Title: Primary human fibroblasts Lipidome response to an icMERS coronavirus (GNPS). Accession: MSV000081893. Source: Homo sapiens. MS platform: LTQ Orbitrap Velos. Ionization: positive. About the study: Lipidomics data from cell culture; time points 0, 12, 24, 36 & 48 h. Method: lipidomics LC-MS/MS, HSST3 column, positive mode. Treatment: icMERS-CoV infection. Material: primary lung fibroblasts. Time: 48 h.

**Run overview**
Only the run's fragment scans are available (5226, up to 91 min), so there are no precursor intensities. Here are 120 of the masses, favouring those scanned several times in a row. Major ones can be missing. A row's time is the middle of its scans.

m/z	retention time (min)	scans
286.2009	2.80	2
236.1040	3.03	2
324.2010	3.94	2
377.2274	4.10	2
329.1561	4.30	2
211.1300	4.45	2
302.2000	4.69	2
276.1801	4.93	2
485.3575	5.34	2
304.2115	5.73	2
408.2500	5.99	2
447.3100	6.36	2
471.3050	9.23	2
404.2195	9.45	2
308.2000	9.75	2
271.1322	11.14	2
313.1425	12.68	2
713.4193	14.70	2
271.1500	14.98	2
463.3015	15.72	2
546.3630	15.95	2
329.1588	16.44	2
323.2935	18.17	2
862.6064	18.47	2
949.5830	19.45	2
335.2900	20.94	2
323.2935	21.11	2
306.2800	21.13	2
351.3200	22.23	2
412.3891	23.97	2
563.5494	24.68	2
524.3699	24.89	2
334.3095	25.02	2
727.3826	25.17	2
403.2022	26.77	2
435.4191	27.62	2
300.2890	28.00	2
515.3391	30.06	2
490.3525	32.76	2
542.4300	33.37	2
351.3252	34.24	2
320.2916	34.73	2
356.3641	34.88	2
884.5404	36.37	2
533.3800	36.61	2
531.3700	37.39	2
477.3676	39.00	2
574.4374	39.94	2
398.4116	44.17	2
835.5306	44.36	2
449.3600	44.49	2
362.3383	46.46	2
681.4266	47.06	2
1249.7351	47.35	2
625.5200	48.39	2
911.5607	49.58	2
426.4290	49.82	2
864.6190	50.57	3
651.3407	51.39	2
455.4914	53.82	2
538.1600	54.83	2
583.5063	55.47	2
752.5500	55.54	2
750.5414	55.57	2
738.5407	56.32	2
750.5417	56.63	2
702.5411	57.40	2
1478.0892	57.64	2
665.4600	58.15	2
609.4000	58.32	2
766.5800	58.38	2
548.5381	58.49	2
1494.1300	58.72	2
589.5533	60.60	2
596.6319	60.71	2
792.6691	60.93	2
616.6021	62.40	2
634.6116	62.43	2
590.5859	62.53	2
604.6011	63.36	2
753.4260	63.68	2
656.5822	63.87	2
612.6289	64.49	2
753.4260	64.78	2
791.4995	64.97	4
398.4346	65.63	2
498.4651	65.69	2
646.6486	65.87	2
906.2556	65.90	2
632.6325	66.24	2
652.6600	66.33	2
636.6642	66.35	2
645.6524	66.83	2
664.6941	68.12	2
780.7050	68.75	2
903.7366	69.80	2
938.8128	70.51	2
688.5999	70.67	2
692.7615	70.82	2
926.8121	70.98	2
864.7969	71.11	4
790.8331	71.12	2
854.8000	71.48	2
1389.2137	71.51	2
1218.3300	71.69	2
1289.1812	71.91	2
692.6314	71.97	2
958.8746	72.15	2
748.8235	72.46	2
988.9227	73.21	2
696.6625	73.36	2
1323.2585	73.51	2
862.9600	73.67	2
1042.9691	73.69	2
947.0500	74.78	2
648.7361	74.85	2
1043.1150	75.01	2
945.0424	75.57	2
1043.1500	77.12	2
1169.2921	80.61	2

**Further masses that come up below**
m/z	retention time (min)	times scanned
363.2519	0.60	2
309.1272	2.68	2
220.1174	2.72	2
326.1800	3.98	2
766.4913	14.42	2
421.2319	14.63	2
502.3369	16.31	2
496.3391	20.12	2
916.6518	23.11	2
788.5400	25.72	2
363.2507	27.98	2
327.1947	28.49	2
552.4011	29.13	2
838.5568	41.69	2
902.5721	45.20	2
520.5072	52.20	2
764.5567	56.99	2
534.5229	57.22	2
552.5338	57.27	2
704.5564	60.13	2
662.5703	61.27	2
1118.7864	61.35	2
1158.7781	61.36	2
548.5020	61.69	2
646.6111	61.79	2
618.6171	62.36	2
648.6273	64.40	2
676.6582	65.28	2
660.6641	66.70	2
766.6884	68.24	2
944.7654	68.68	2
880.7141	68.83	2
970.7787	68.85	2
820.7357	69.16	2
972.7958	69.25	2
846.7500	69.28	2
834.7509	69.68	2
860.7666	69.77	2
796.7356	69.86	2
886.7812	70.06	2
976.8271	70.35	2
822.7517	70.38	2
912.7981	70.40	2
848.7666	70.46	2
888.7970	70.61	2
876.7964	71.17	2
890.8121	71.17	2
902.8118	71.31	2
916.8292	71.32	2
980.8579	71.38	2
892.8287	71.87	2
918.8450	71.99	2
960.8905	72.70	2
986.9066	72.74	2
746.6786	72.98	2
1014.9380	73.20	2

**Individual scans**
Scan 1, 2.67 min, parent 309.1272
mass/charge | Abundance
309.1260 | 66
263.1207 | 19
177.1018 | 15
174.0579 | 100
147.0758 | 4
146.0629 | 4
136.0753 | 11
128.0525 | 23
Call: [M+H]+ of C15H20N2O3S, probably benzylpenilloic acid, CC1(C)SC(CNC(=O)Cc2ccccc2)NC1C(=O)O.
Assigned peaks:
128.0525 C6H10NS+
136.0753 C8H10NO+ (piece *NC(=O)Cc1ccccc1)
146.0629 C6H12NOS+
147.0758 C5H11N2O3+
174.0579 C7H12NO2S+ (piece *CC1NC(C(=O)O)C(C)(C)S1)
177.1018 C10H13N2O+
263.1207 C14H19N2OS+
309.1260 C15H21N2O3S+ (precursor)
Candidates for C15H20N2O3S [M+H]+, with the chance of each:
benzylpenilloic acid, CC1(C)SC(CNC(=O)Cc2ccccc2)NC1C(=O)O 0.78
none of these 0.22

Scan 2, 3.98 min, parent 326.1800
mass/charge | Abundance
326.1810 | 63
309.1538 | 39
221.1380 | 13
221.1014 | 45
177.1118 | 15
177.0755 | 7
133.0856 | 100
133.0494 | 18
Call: Tentatively 1,3,6,9,12,15,18-heptaoxacycloicosan-2-one, O=C1OCCOCCOCCOCCOCCOCCO1 (C13H24O8, [M+NH4]+).
Assigned peaks:
133.0494 C5H9O4+
133.0856 C6H13O3+
177.0755 C7H13O5+
177.1118 C8H17O4+
221.1014 C9H17O6+
221.1380 C10H21O5+
309.1538 C13H25O8+
326.1810 C13H28NO8+ (precursor)
Candidates for C13H24O8 [M+NH4]+, with the chance of each:
1,3,6,9,12,15,18-heptaoxacycloicosan-2-one, O=C1OCCOCCOCCOCCOCCOCCO1 0.70
1,4,7,10,13,16-hexaoxacyclooctadecane-2-carboxylic acid, O=C(O)C1COCCOCCOCCOCCOCCO1 0.05
none of these 0.25

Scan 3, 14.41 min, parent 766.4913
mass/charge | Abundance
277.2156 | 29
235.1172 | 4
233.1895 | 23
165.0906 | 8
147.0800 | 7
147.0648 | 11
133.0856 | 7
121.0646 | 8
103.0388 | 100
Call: [M+NH4]+ of C38H68O14; a weak lead is CCCCCCCCc1ccc(OCCOCCOCCOCCOCCOCCOCCOCCOCCOCCOCCOCC(=O)O)cc1 or something close to it.
Assigned peaks:
103.0388 C4H7O3+
121.0646 C8H9O+
133.0856 C6H13O3+
147.0648 C6H11O4+
147.0800 C10H11O+
165.0906 C10H13O2+
233.1895 C16H25O+
235.1172 C10H19O6+
277.2156 C18H29O2+
Candidates for C38H68O14 [M+NH4]+, with the chance of each:
CCCCCCCCc1ccc(OCCOCCOCCOCCOCCOCCOCCOCCOCCOCCOCCOCC(=O)O)cc1 0.20
CC(C)(C)CC(C)(C)c1ccc(OCCOCCOCCOCCOCCOCCOCCOCCOCCOCCOCCOCC(=O)O)cc1 (in silico) 0.13
none of these 0.67

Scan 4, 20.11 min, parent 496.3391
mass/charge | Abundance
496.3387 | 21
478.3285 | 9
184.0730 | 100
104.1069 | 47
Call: lysophosphatidylcholine; LPC 16:0; C24H50NO7P; [M+H]+. Branching and the place of the chain on the backbone are not determined.
Assigned peaks:
104.1069 C5H14NO+
184.0730 C5H15NO4P+
478.3285 C24H49NO6P+
496.3387 C24H51NO7P+ (precursor)

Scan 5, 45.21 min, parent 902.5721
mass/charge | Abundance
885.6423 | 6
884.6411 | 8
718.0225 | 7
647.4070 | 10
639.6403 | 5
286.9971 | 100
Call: A weak lead: PI 38:5, C47H81O13P, [M+NH4]+.
Assigned peaks:
639.6403 C45H83O+

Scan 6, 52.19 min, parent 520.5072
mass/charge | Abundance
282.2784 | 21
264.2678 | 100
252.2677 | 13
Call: ceramide; Cer 18:1;O2/16:0; C34H67NO3; [M+H-H2O]+. Double-bond positions are not determined.
Assigned peaks:
252.2677 C17H34N+
264.2678 C18H34N+
282.2784 C18H36NO+

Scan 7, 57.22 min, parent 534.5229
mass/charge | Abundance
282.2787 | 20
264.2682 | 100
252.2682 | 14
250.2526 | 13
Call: The fragments point to ceramide: Cer 18:1;O2/17:0, C35H69NO3, [M+H-H2O]+.
Assigned peaks:
250.2526 C17H32N+
252.2682 C17H34N+
264.2682 C18H34N+
282.2787 C18H36NO+

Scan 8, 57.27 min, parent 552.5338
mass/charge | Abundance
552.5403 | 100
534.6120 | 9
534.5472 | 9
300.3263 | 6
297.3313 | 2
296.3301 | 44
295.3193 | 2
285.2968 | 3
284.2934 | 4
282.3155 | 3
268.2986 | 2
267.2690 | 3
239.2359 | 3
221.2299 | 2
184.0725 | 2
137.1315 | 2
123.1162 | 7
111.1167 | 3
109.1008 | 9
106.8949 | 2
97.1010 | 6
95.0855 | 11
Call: A weak lead: Cer 35:1;O2, C35H69NO3, [M+H]+.
Assigned peaks:
95.0855 C7H11+
97.1010 C7H13+
109.1008 C8H13+
111.1167 C8H15+
123.1162 C9H15+
137.1315 C10H17+
239.2359 C16H31O+
267.2690 C18H35O+
268.2986 C18H38N+
282.3155 C19H40N+
284.2934 C18H38NO+
296.3301 C20H42N+
300.3263 C19H42NO+
552.5403 C35H70NO3+ (precursor)

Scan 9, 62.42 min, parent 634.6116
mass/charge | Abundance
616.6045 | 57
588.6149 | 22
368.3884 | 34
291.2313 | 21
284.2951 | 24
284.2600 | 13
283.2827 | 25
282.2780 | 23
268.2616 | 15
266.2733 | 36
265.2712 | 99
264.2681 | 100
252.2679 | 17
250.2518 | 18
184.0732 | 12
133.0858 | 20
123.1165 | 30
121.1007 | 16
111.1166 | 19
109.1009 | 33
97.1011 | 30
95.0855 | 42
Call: [M+H]+ of Cer 18:1;O2/23:1, C41H79NO3 (rule-based lipid annotation).
Assigned peaks:
95.0855 C7H11+
97.1011 C7H13+
109.1009 C8H13+
111.1166 C8H15+
121.1007 C9H13+
123.1165 C9H15+
250.2518 C17H32N+
252.2679 C17H34N+
264.2681 C18H34N+
268.2616 C17H34NO+
282.2780 C18H36NO+
284.2951 C18H38NO+
291.2313 C19H31O2+
368.3884 C24H50NO+
616.6045 C41H78NO2+

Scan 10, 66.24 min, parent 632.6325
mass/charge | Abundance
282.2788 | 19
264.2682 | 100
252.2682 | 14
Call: The fragments point to ceramide: Cer 18:1;O2/24:0, C42H83NO3, [M+H-H2O]+.
Assigned peaks:
252.2682 C17H34N+
264.2682 C18H34N+
282.2788 C18H36NO+

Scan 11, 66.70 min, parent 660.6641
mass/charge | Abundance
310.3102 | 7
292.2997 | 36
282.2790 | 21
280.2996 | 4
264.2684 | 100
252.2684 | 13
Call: Fragments are those of a ceramide. Mass fits Cer 44:1;O2, C44H87NO3, as [M+H-H2O]+.
Assigned peaks:
252.2684 C17H34N+
264.2684 C18H34N+
280.2996 C19H38N+
282.2790 C18H36NO+
292.2997 C20H38N+
310.3102 C20H40NO+

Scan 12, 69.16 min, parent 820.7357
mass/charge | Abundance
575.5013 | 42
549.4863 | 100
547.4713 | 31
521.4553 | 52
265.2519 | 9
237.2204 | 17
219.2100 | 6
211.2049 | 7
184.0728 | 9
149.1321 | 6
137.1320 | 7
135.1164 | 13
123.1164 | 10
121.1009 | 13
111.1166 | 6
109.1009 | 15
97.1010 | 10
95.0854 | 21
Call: Lipid: TG 48:2 (C51H94O6, [M+NH4]+).
Assigned peaks:
95.0854 C7H11+
97.1010 C7H13+
109.1009 C8H13+
111.1166 C8H15+
121.1009 C9H13+
123.1164 C9H15+
135.1164 C10H15+
137.1320 C10H17+
149.1321 C11H17+
211.2049 C14H27O+
219.2100 C16H27+
237.2204 C16H29O+
265.2519 C18H33O+
521.4553 C33H61O4+
547.4713 C35H63O4+
549.4863 C35H65O4+
575.5013 C37H67O4+

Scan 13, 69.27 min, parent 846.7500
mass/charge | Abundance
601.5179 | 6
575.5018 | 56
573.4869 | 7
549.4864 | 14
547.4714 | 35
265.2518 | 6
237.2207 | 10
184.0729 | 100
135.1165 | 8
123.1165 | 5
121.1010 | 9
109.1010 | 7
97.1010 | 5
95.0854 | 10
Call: triacylglycerol; TG 50:3; C53H96O6; [M+NH4]+.
Assigned peaks:
95.0854 C7H11+
97.1010 C7H13+
109.1010 C8H13+
121.1010 C9H13+
123.1165 C9H15+
135.1165 C10H15+
237.2207 C16H29O+
265.2518 C18H33O+
547.4714 C35H63O4+
549.4864 C35H65O4+
573.4869 C37H65O4+
575.5018 C37H67O4+
601.5179 C39H69O4+

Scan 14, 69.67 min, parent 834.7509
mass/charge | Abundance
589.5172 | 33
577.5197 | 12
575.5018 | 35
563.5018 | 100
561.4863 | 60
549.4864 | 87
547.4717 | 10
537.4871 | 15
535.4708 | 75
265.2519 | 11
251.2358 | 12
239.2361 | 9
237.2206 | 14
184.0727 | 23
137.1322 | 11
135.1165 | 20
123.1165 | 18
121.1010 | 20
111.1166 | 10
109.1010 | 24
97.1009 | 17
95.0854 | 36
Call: Level 3: TG 49:2 | C52H96O6 | [M+NH4]+.
Assigned peaks:
95.0854 C7H11+
97.1009 C7H13+
109.1010 C8H13+
111.1166 C8H15+
121.1010 C9H13+
123.1165 C9H15+
135.1165 C10H15+
137.1322 C10H17+
237.2206 C16H29O+
239.2361 C16H31O+
251.2358 C17H31O+
265.2519 C18H33O+
535.4708 C34H63O4+
537.4871 C34H65O4+
547.4717 C35H63O4+
549.4864 C35H65O4+
561.4863 C36H65O4+
563.5018 C36H67O4+
575.5018 C37H67O4+
577.5197 C37H69O4+
589.5172 C38H69O4+

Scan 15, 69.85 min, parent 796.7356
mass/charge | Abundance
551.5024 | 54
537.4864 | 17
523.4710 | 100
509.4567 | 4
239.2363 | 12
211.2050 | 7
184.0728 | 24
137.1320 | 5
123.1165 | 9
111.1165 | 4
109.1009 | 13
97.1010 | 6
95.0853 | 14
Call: Level 3: TG 46:0 | C49H94O6 | [M+NH4]+.
Assigned peaks:
95.0853 C7H11+
97.1010 C7H13+
109.1009 C8H13+
111.1165 C8H15+
123.1165 C9H15+
137.1320 C10H17+
211.2050 C14H27O+
239.2363 C16H31O+
509.4567 C32H61O4+
523.4710 C33H63O4+
537.4864 C34H65O4+
551.5024 C35H67O4+

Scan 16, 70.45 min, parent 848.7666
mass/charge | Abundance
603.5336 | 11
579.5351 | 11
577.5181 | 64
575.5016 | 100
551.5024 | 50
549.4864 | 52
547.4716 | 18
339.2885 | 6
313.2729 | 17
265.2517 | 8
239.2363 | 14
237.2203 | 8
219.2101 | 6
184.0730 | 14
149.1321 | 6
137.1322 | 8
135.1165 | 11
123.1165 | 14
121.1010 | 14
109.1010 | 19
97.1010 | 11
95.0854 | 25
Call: triacylglycerol; TG 50:2; C53H98O6; [M+NH4]+.
Assigned peaks:
95.0854 C7H11+
97.1010 C7H13+
109.1010 C8H13+
121.1010 C9H13+
123.1165 C9H15+
135.1165 C10H15+
137.1322 C10H17+
149.1321 C11H17+
219.2101 C16H27+
237.2203 C16H29O+
239.2363 C16H31O+
265.2517 C18H33O+
313.2729 C19H37O3+
339.2885 C21H39O3+
547.4716 C35H63O4+
549.4864 C35H65O4+
551.5024 C35H67O4+
575.5016 C37H67O4+
577.5181 C37H69O4+
579.5351 C37H71O4+
603.5336 C39H71O4+

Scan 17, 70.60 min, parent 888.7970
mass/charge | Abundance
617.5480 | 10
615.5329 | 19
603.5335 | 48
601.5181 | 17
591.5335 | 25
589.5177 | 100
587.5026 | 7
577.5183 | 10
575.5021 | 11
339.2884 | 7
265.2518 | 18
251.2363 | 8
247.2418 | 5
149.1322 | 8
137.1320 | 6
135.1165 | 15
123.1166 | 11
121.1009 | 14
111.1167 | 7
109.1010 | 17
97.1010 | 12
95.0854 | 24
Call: Level 3: TG 53:3 | C56H102O6 | [M+NH4]+. Sum composition; the individual chains are not resolved.
Assigned peaks:
95.0854 C7H11+
97.1010 C7H13+
109.1010 C8H13+
111.1167 C8H15+
121.1009 C9H13+
123.1166 C9H15+
135.1165 C10H15+
137.1320 C10H17+
149.1322 C11H17+
247.2418 C18H31+
251.2363 C17H31O+
265.2518 C18H33O+
339.2884 C21H39O3+
575.5021 C37H67O4+
577.5183 C37H69O4+
587.5026 C38H67O4+
589.5177 C38H69O4+
591.5335 C38H71O4+
601.5181 C39H69O4+
603.5335 C39H71O4+
615.5329 C40H71O4+
617.5480 C40H73O4+

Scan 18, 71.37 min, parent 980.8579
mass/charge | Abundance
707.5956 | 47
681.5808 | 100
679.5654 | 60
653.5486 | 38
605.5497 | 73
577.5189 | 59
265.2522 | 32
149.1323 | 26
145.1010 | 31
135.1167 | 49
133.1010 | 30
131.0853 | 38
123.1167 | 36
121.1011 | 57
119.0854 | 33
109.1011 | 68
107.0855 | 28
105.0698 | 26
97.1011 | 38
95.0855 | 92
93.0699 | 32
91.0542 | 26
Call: triacylglycerol; TG 60:6; C63H110O6; [M+NH4]+.
Assigned peaks:
91.0542 C7H7+
93.0699 C7H9+
95.0855 C7H11+
97.1011 C7H13+
105.0698 C8H9+
107.0855 C8H11+
109.1011 C8H13+
119.0854 C9H11+
121.1011 C9H13+
123.1167 C9H15+
131.0853 C10H11+
133.1010 C10H13+
135.1167 C10H15+
145.1010 C11H13+
149.1323 C11H17+
265.2522 C18H33O+
577.5189 C37H69O4+
605.5497 C39H73O4+
653.5486 C43H73O4+
679.5654 C45H75O4+
681.5808 C45H77O4+
707.5956 C47H79O4+

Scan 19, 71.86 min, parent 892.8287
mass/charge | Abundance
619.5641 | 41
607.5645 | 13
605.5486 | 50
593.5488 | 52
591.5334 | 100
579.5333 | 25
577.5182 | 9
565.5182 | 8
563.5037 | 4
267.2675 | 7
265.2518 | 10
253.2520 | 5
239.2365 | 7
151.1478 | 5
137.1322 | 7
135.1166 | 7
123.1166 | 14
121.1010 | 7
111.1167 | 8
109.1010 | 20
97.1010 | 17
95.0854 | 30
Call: Lipid: TG 53:1 (C56H106O6, [M+NH4]+). Sum composition; the individual chains are not resolved.
Assigned peaks:
95.0854 C7H11+
97.1010 C7H13+
109.1010 C8H13+
111.1167 C8H15+
121.1010 C9H13+
123.1166 C9H15+
135.1166 C10H15+
137.1322 C10H17+
151.1478 C11H19+
239.2365 C16H31O+
253.2520 C17H33O+
265.2518 C18H33O+
267.2675 C18H35O+
563.5037 C36H67O4+
565.5182 C36H69O4+
577.5182 C37H69O4+
579.5333 C37H71O4+
591.5334 C38H71O4+
593.5488 C38H73O4+
605.5486 C39H73O4+
607.5645 C39H75O4+
619.5641 C40H75O4+

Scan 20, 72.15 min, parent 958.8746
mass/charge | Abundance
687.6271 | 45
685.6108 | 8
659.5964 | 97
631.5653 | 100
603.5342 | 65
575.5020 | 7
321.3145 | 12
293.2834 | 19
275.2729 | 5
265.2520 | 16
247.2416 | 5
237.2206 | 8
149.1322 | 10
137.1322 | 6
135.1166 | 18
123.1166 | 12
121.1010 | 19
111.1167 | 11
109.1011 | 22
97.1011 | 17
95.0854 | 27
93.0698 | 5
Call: Level 3: TG 58:3 | C61H112O6 | [M+NH4]+.
Assigned peaks:
93.0698 C7H9+
95.0854 C7H11+
97.1011 C7H13+
109.1011 C8H13+
111.1167 C8H15+
121.1010 C9H13+
123.1166 C9H15+
135.1166 C10H15+
137.1322 C10H17+
149.1322 C11H17+
237.2206 C16H29O+
247.2416 C18H31+
265.2520 C18H33O+
275.2729 C20H35+
293.2834 C20H37O+
321.3145 C22H41O+
575.5020 C37H67O4+
603.5342 C39H71O4+
631.5653 C41H75O4+
659.5964 C43H79O4+
685.6108 C45H81O4+
687.6271 C45H83O4+

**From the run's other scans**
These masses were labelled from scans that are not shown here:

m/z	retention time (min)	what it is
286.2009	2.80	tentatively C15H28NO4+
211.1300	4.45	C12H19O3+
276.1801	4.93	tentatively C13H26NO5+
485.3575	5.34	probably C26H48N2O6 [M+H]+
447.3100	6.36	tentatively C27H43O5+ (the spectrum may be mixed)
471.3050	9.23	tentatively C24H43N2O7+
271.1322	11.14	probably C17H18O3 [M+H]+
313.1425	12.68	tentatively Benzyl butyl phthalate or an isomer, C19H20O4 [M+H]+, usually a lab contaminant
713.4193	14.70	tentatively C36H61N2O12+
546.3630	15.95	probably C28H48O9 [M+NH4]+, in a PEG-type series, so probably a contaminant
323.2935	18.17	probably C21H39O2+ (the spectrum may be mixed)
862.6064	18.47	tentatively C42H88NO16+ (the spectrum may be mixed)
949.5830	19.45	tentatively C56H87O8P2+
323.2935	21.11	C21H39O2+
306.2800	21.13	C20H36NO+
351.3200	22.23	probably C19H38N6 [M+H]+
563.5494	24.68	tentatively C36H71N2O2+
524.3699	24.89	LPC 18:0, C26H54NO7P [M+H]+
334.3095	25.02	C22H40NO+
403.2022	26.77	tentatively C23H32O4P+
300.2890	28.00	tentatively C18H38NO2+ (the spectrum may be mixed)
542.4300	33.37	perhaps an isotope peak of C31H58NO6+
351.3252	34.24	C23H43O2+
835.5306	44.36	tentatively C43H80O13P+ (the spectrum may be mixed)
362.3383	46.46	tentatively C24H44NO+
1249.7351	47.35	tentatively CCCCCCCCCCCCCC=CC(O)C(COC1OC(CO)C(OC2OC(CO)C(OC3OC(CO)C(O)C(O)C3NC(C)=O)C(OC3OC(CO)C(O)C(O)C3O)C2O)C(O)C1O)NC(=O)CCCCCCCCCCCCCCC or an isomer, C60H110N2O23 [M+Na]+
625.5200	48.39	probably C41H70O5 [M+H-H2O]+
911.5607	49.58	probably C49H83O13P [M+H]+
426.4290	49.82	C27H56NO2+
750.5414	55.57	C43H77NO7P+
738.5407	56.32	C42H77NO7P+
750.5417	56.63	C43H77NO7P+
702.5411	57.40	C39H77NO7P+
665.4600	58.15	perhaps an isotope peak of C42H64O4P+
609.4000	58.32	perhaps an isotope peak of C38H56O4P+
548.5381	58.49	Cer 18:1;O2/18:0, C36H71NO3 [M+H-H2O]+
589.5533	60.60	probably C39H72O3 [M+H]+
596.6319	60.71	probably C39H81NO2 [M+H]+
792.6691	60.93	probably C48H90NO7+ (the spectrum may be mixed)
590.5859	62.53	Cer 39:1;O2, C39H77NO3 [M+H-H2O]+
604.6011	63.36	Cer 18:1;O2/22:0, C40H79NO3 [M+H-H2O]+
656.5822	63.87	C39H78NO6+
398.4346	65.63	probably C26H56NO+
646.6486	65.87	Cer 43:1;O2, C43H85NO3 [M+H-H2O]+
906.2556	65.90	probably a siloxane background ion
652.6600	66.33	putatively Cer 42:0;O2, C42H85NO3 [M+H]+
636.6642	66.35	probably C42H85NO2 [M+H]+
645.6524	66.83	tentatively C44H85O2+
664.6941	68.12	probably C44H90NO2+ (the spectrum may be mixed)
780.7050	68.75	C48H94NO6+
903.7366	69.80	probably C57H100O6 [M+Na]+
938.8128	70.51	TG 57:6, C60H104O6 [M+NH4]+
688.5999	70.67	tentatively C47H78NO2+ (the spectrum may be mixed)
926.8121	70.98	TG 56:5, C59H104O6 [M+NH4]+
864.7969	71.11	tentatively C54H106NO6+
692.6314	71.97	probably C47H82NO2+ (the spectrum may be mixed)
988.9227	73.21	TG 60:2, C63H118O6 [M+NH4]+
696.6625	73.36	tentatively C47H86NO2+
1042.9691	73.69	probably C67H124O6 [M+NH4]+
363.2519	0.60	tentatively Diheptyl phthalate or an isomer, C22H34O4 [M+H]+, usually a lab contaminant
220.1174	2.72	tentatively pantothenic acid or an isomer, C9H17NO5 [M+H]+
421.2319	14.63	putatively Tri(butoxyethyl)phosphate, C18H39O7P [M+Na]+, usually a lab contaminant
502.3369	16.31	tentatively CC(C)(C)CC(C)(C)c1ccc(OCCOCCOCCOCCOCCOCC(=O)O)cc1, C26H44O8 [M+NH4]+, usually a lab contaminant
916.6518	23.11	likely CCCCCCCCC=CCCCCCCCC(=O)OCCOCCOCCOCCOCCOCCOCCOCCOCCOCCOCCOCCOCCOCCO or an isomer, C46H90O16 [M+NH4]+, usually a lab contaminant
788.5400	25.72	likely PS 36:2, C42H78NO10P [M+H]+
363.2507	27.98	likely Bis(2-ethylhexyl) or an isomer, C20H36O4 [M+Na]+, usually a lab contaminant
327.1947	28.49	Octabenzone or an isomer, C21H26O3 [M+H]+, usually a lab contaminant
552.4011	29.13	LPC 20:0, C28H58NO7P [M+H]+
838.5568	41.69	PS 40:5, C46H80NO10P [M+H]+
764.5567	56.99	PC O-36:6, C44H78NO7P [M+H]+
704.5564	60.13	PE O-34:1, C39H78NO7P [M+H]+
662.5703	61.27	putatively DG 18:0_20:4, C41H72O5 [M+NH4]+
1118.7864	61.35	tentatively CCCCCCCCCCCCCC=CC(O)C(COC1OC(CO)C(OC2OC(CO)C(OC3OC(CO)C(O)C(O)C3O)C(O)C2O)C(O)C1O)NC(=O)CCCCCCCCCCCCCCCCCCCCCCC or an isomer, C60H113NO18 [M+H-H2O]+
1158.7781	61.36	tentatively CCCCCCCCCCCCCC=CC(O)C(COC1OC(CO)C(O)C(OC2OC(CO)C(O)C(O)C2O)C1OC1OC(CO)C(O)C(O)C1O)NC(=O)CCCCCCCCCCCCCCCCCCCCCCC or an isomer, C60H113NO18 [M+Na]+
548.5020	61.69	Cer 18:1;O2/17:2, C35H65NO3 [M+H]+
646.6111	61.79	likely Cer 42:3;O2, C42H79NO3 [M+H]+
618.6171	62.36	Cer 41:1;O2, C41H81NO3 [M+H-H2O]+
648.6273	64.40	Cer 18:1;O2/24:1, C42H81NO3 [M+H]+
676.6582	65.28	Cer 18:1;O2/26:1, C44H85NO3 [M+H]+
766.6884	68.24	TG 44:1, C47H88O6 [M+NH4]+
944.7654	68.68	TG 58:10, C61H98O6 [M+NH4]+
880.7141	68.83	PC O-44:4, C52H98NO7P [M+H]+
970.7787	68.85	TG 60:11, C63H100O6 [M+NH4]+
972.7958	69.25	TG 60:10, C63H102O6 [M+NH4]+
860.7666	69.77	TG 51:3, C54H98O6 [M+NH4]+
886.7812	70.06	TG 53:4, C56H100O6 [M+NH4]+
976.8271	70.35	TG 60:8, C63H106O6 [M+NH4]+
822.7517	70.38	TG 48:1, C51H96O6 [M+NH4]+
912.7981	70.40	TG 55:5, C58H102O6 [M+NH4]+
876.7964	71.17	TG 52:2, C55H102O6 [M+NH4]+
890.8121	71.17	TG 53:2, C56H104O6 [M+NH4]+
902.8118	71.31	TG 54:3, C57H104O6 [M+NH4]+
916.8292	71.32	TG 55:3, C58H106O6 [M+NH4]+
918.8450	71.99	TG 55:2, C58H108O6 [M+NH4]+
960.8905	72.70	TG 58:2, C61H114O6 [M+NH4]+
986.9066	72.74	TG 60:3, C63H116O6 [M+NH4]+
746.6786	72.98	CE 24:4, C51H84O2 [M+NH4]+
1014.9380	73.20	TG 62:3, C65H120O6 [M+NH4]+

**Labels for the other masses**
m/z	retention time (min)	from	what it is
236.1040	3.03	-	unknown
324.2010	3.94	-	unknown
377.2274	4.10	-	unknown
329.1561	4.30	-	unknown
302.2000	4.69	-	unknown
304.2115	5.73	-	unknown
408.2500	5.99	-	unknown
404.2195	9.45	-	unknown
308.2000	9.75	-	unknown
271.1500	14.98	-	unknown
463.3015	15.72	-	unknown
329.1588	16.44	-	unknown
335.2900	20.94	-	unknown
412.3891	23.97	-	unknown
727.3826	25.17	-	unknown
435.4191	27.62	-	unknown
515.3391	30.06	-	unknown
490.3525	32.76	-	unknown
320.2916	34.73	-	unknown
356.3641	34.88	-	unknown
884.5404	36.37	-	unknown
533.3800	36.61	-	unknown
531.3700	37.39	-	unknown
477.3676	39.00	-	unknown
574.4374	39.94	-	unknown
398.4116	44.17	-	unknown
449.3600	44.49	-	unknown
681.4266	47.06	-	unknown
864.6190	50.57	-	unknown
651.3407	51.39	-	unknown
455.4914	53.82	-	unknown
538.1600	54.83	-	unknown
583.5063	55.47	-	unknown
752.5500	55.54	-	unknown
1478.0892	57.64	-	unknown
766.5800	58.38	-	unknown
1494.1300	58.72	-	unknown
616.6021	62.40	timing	probably [M+H-H2O]+ of the molecule that gives 634.6116 (Cer 18:1;O2/23:1)
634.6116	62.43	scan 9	Cer 18:1;O2/23:1, C41H79NO3 [M+H]+
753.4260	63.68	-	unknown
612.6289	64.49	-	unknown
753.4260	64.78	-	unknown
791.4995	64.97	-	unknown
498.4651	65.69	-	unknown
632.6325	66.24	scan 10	Cer 18:1;O2/24:0, C42H83NO3 [M+H-H2O]+
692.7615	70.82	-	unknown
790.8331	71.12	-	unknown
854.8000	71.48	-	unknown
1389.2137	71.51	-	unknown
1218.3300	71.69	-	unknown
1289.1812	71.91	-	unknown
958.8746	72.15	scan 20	TG 58:3, C61H112O6 [M+NH4]+
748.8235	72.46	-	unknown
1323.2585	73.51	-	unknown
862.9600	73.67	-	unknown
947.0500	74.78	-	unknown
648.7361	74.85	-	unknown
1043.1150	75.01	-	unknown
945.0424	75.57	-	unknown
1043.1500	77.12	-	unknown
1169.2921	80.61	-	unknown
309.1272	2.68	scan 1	likely benzylpenilloic acid, C15H20N2O3S [M+H]+
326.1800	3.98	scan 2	tentatively 1,3,6,9,12,15,18-heptaoxacycloicosan-2-one, C13H24O8 [M+NH4]+, usually a lab contaminant
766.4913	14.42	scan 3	tentatively CCCCCCCCc1ccc(OCCOCCOCCOCCOCCOCCOCCOCCOCCOCCOCCOCC(=O)O)cc1 or an isomer, C38H68O14 [M+NH4]+, usually a lab contaminant
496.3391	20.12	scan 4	LPC 16:0, C24H50NO7P [M+H]+
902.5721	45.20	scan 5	tentatively PI 38:5, C47H81O13P [M+NH4]+
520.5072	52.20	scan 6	Cer 18:1;O2/16:0, C34H67NO3 [M+H-H2O]+
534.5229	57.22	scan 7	Cer 18:1;O2/17:0, C35H69NO3 [M+H-H2O]+
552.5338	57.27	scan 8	tentatively Cer 35:1;O2, C35H69NO3 [M+H]+
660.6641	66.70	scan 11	Cer 44:1;O2, C44H87NO3 [M+H-H2O]+
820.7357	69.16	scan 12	TG 48:2, C51H94O6 [M+NH4]+
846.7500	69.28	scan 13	TG 50:3, C53H96O6 [M+NH4]+
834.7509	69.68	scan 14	TG 49:2, C52H96O6 [M+NH4]+
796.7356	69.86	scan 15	TG 46:0, C49H94O6 [M+NH4]+
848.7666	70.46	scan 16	TG 50:2, C53H98O6 [M+NH4]+
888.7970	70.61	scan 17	TG 53:3, C56H102O6 [M+NH4]+
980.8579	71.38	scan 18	TG 60:6, C63H110O6 [M+NH4]+
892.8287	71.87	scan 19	TG 53:1, C56H106O6 [M+NH4]+

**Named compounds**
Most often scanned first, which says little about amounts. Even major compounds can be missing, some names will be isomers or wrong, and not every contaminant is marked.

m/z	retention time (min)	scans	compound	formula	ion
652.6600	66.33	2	putatively Cer 42:0;O2	C42H85NO3	[M+H]+
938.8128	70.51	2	TG 57:6	C60H104O6	[M+NH4]+
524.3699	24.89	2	LPC 18:0	C26H54NO7P	[M+H]+
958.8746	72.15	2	TG 58:3	C61H112O6	[M+NH4]+
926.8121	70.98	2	TG 56:5	C59H104O6	[M+NH4]+
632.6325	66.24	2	Cer 18:1;O2/24:0	C42H83NO3	[M+H-H2O]+
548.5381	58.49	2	Cer 18:1;O2/18:0	C36H71NO3	[M+H-H2O]+
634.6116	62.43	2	Cer 18:1;O2/23:1	C41H79NO3	[M+H]+
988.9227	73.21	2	TG 60:2	C63H118O6	[M+NH4]+
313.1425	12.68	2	tentatively Benzyl butyl phthalate or an isomer, usually a lab contaminant	C19H20O4	[M+H]+
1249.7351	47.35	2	tentatively CCCCCCCCCCCCCC=CC(O)C(COC1OC(CO)C(OC2OC(CO)C(OC3OC(CO)C(O)C(O)C3NC(C)=O)C(OC3OC(CO)C(O)C(O)C3O)C2O)C(O)C1O)NC(=O)CCCCCCCCCCCCCCC or an isomer	C60H110N2O23	[M+Na]+
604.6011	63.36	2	Cer 18:1;O2/22:0	C40H79NO3	[M+H-H2O]+
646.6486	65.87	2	Cer 43:1;O2	C43H85NO3	[M+H-H2O]+
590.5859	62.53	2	Cer 39:1;O2	C39H77NO3	[M+H-H2O]+
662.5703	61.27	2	putatively DG 18:0_20:4	C41H72O5	[M+NH4]+
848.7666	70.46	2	TG 50:2	C53H98O6	[M+NH4]+
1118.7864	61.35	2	tentatively CCCCCCCCCCCCCC=CC(O)C(COC1OC(CO)C(OC2OC(CO)C(OC3OC(CO)C(O)C(O)C3O)C(O)C2O)C(O)C1O)NC(=O)CCCCCCCCCCCCCCCCCCCCCCC or an isomer	C60H113NO18	[M+H-H2O]+
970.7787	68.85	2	TG 60:11	C63H100O6	[M+NH4]+
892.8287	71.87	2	TG 53:1	C56H106O6	[M+NH4]+
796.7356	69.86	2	TG 46:0	C49H94O6	[M+NH4]+
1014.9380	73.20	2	TG 62:3	C65H120O6	[M+NH4]+
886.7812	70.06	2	TG 53:4	C56H100O6	[M+NH4]+
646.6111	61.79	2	likely Cer 42:3;O2	C42H79NO3	[M+H]+
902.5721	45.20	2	tentatively PI 38:5	C47H81O13P	[M+NH4]+
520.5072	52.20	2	Cer 18:1;O2/16:0	C34H67NO3	[M+H-H2O]+
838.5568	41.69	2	PS 40:5	C46H80NO10P	[M+H]+
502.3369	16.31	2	tentatively CC(C)(C)CC(C)(C)c1ccc(OCCOCCOCCOCCOCCOCC(=O)O)cc1, usually a lab contaminant	C26H44O8	[M+NH4]+
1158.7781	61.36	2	tentatively CCCCCCCCCCCCCC=CC(O)C(COC1OC(CO)C(O)C(OC2OC(CO)C(O)C(O)C2O)C1OC1OC(CO)C(O)C(O)C1O)NC(=O)CCCCCCCCCCCCCCCCCCCCCCC or an isomer	C60H113NO18	[M+Na]+
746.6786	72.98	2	CE 24:4	C51H84O2	[M+NH4]+
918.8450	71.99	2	TG 55:2	C58H108O6	[M+NH4]+
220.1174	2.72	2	tentatively pantothenic acid or an isomer	C9H17NO5	[M+H]+
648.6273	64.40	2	Cer 18:1;O2/24:1	C42H81NO3	[M+H]+
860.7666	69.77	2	TG 51:3	C54H98O6	[M+NH4]+
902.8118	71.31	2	TG 54:3	C57H104O6	[M+NH4]+
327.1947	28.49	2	Octabenzone or an isomer, usually a lab contaminant	C21H26O3	[M+H]+
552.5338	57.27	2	tentatively Cer 35:1;O2	C35H69NO3	[M+H]+
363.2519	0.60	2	tentatively Diheptyl phthalate or an isomer, usually a lab contaminant	C22H34O4	[M+H]+
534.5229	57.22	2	Cer 18:1;O2/17:0	C35H69NO3	[M+H-H2O]+
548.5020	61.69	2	Cer 18:1;O2/17:2	C35H65NO3	[M+H]+
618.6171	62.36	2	Cer 41:1;O2	C41H81NO3	[M+H-H2O]+
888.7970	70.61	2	TG 53:3	C56H102O6	[M+NH4]+
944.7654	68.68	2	TG 58:10	C61H98O6	[M+NH4]+
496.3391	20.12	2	LPC 16:0	C24H50NO7P	[M+H]+
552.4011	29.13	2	LPC 20:0	C28H58NO7P	[M+H]+
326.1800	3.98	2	tentatively 1,3,6,9,12,15,18-heptaoxacycloicosan-2-one, usually a lab contaminant	C13H24O8	[M+NH4]+
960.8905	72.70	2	TG 58:2	C61H114O6	[M+NH4]+
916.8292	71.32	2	TG 55:3	C58H106O6	[M+NH4]+
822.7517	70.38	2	TG 48:1	C51H96O6	[M+NH4]+
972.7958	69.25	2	TG 60:10	C63H102O6	[M+NH4]+
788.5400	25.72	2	likely PS 36:2	C42H78NO10P	[M+H]+
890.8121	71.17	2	TG 53:2	C56H104O6	[M+NH4]+
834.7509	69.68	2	TG 49:2	C52H96O6	[M+NH4]+
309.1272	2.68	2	likely benzylpenilloic acid	C15H20N2O3S	[M+H]+
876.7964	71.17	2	TG 52:2	C55H102O6	[M+NH4]+
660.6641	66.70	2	Cer 44:1;O2	C44H87NO3	[M+H-H2O]+
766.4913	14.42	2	tentatively CCCCCCCCc1ccc(OCCOCCOCCOCCOCCOCCOCCOCCOCCOCCOCCOCC(=O)O)cc1 or an isomer, usually a lab contaminant	C38H68O14	[M+NH4]+
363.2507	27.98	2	likely Bis(2-ethylhexyl) or an isomer, usually a lab contaminant	C20H36O4	[M+Na]+
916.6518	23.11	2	likely CCCCCCCCC=CCCCCCCCC(=O)OCCOCCOCCOCCOCCOCCOCCOCCOCCOCCOCCOCCOCCOCCO or an isomer, usually a lab contaminant	C46H90O16	[M+NH4]+
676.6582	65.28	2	Cer 18:1;O2/26:1	C44H85NO3	[M+H]+
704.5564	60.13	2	PE O-34:1	C39H78NO7P	[M+H]+
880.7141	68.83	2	PC O-44:4	C52H98NO7P	[M+H]+
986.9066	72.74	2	TG 60:3	C63H116O6	[M+NH4]+
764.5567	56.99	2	PC O-36:6	C44H78NO7P	[M+H]+
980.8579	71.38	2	TG 60:6	C63H110O6	[M+NH4]+
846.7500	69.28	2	TG 50:3	C53H96O6	[M+NH4]+
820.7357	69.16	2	TG 48:2	C51H94O6	[M+NH4]+
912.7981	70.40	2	TG 55:5	C58H102O6	[M+NH4]+
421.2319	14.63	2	putatively Tri(butoxyethyl)phosphate, usually a lab contaminant	C18H39O7P	[M+Na]+
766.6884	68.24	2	TG 44:1	C47H88O6	[M+NH4]+
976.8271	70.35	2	TG 60:8	C63H106O6	[M+NH4]+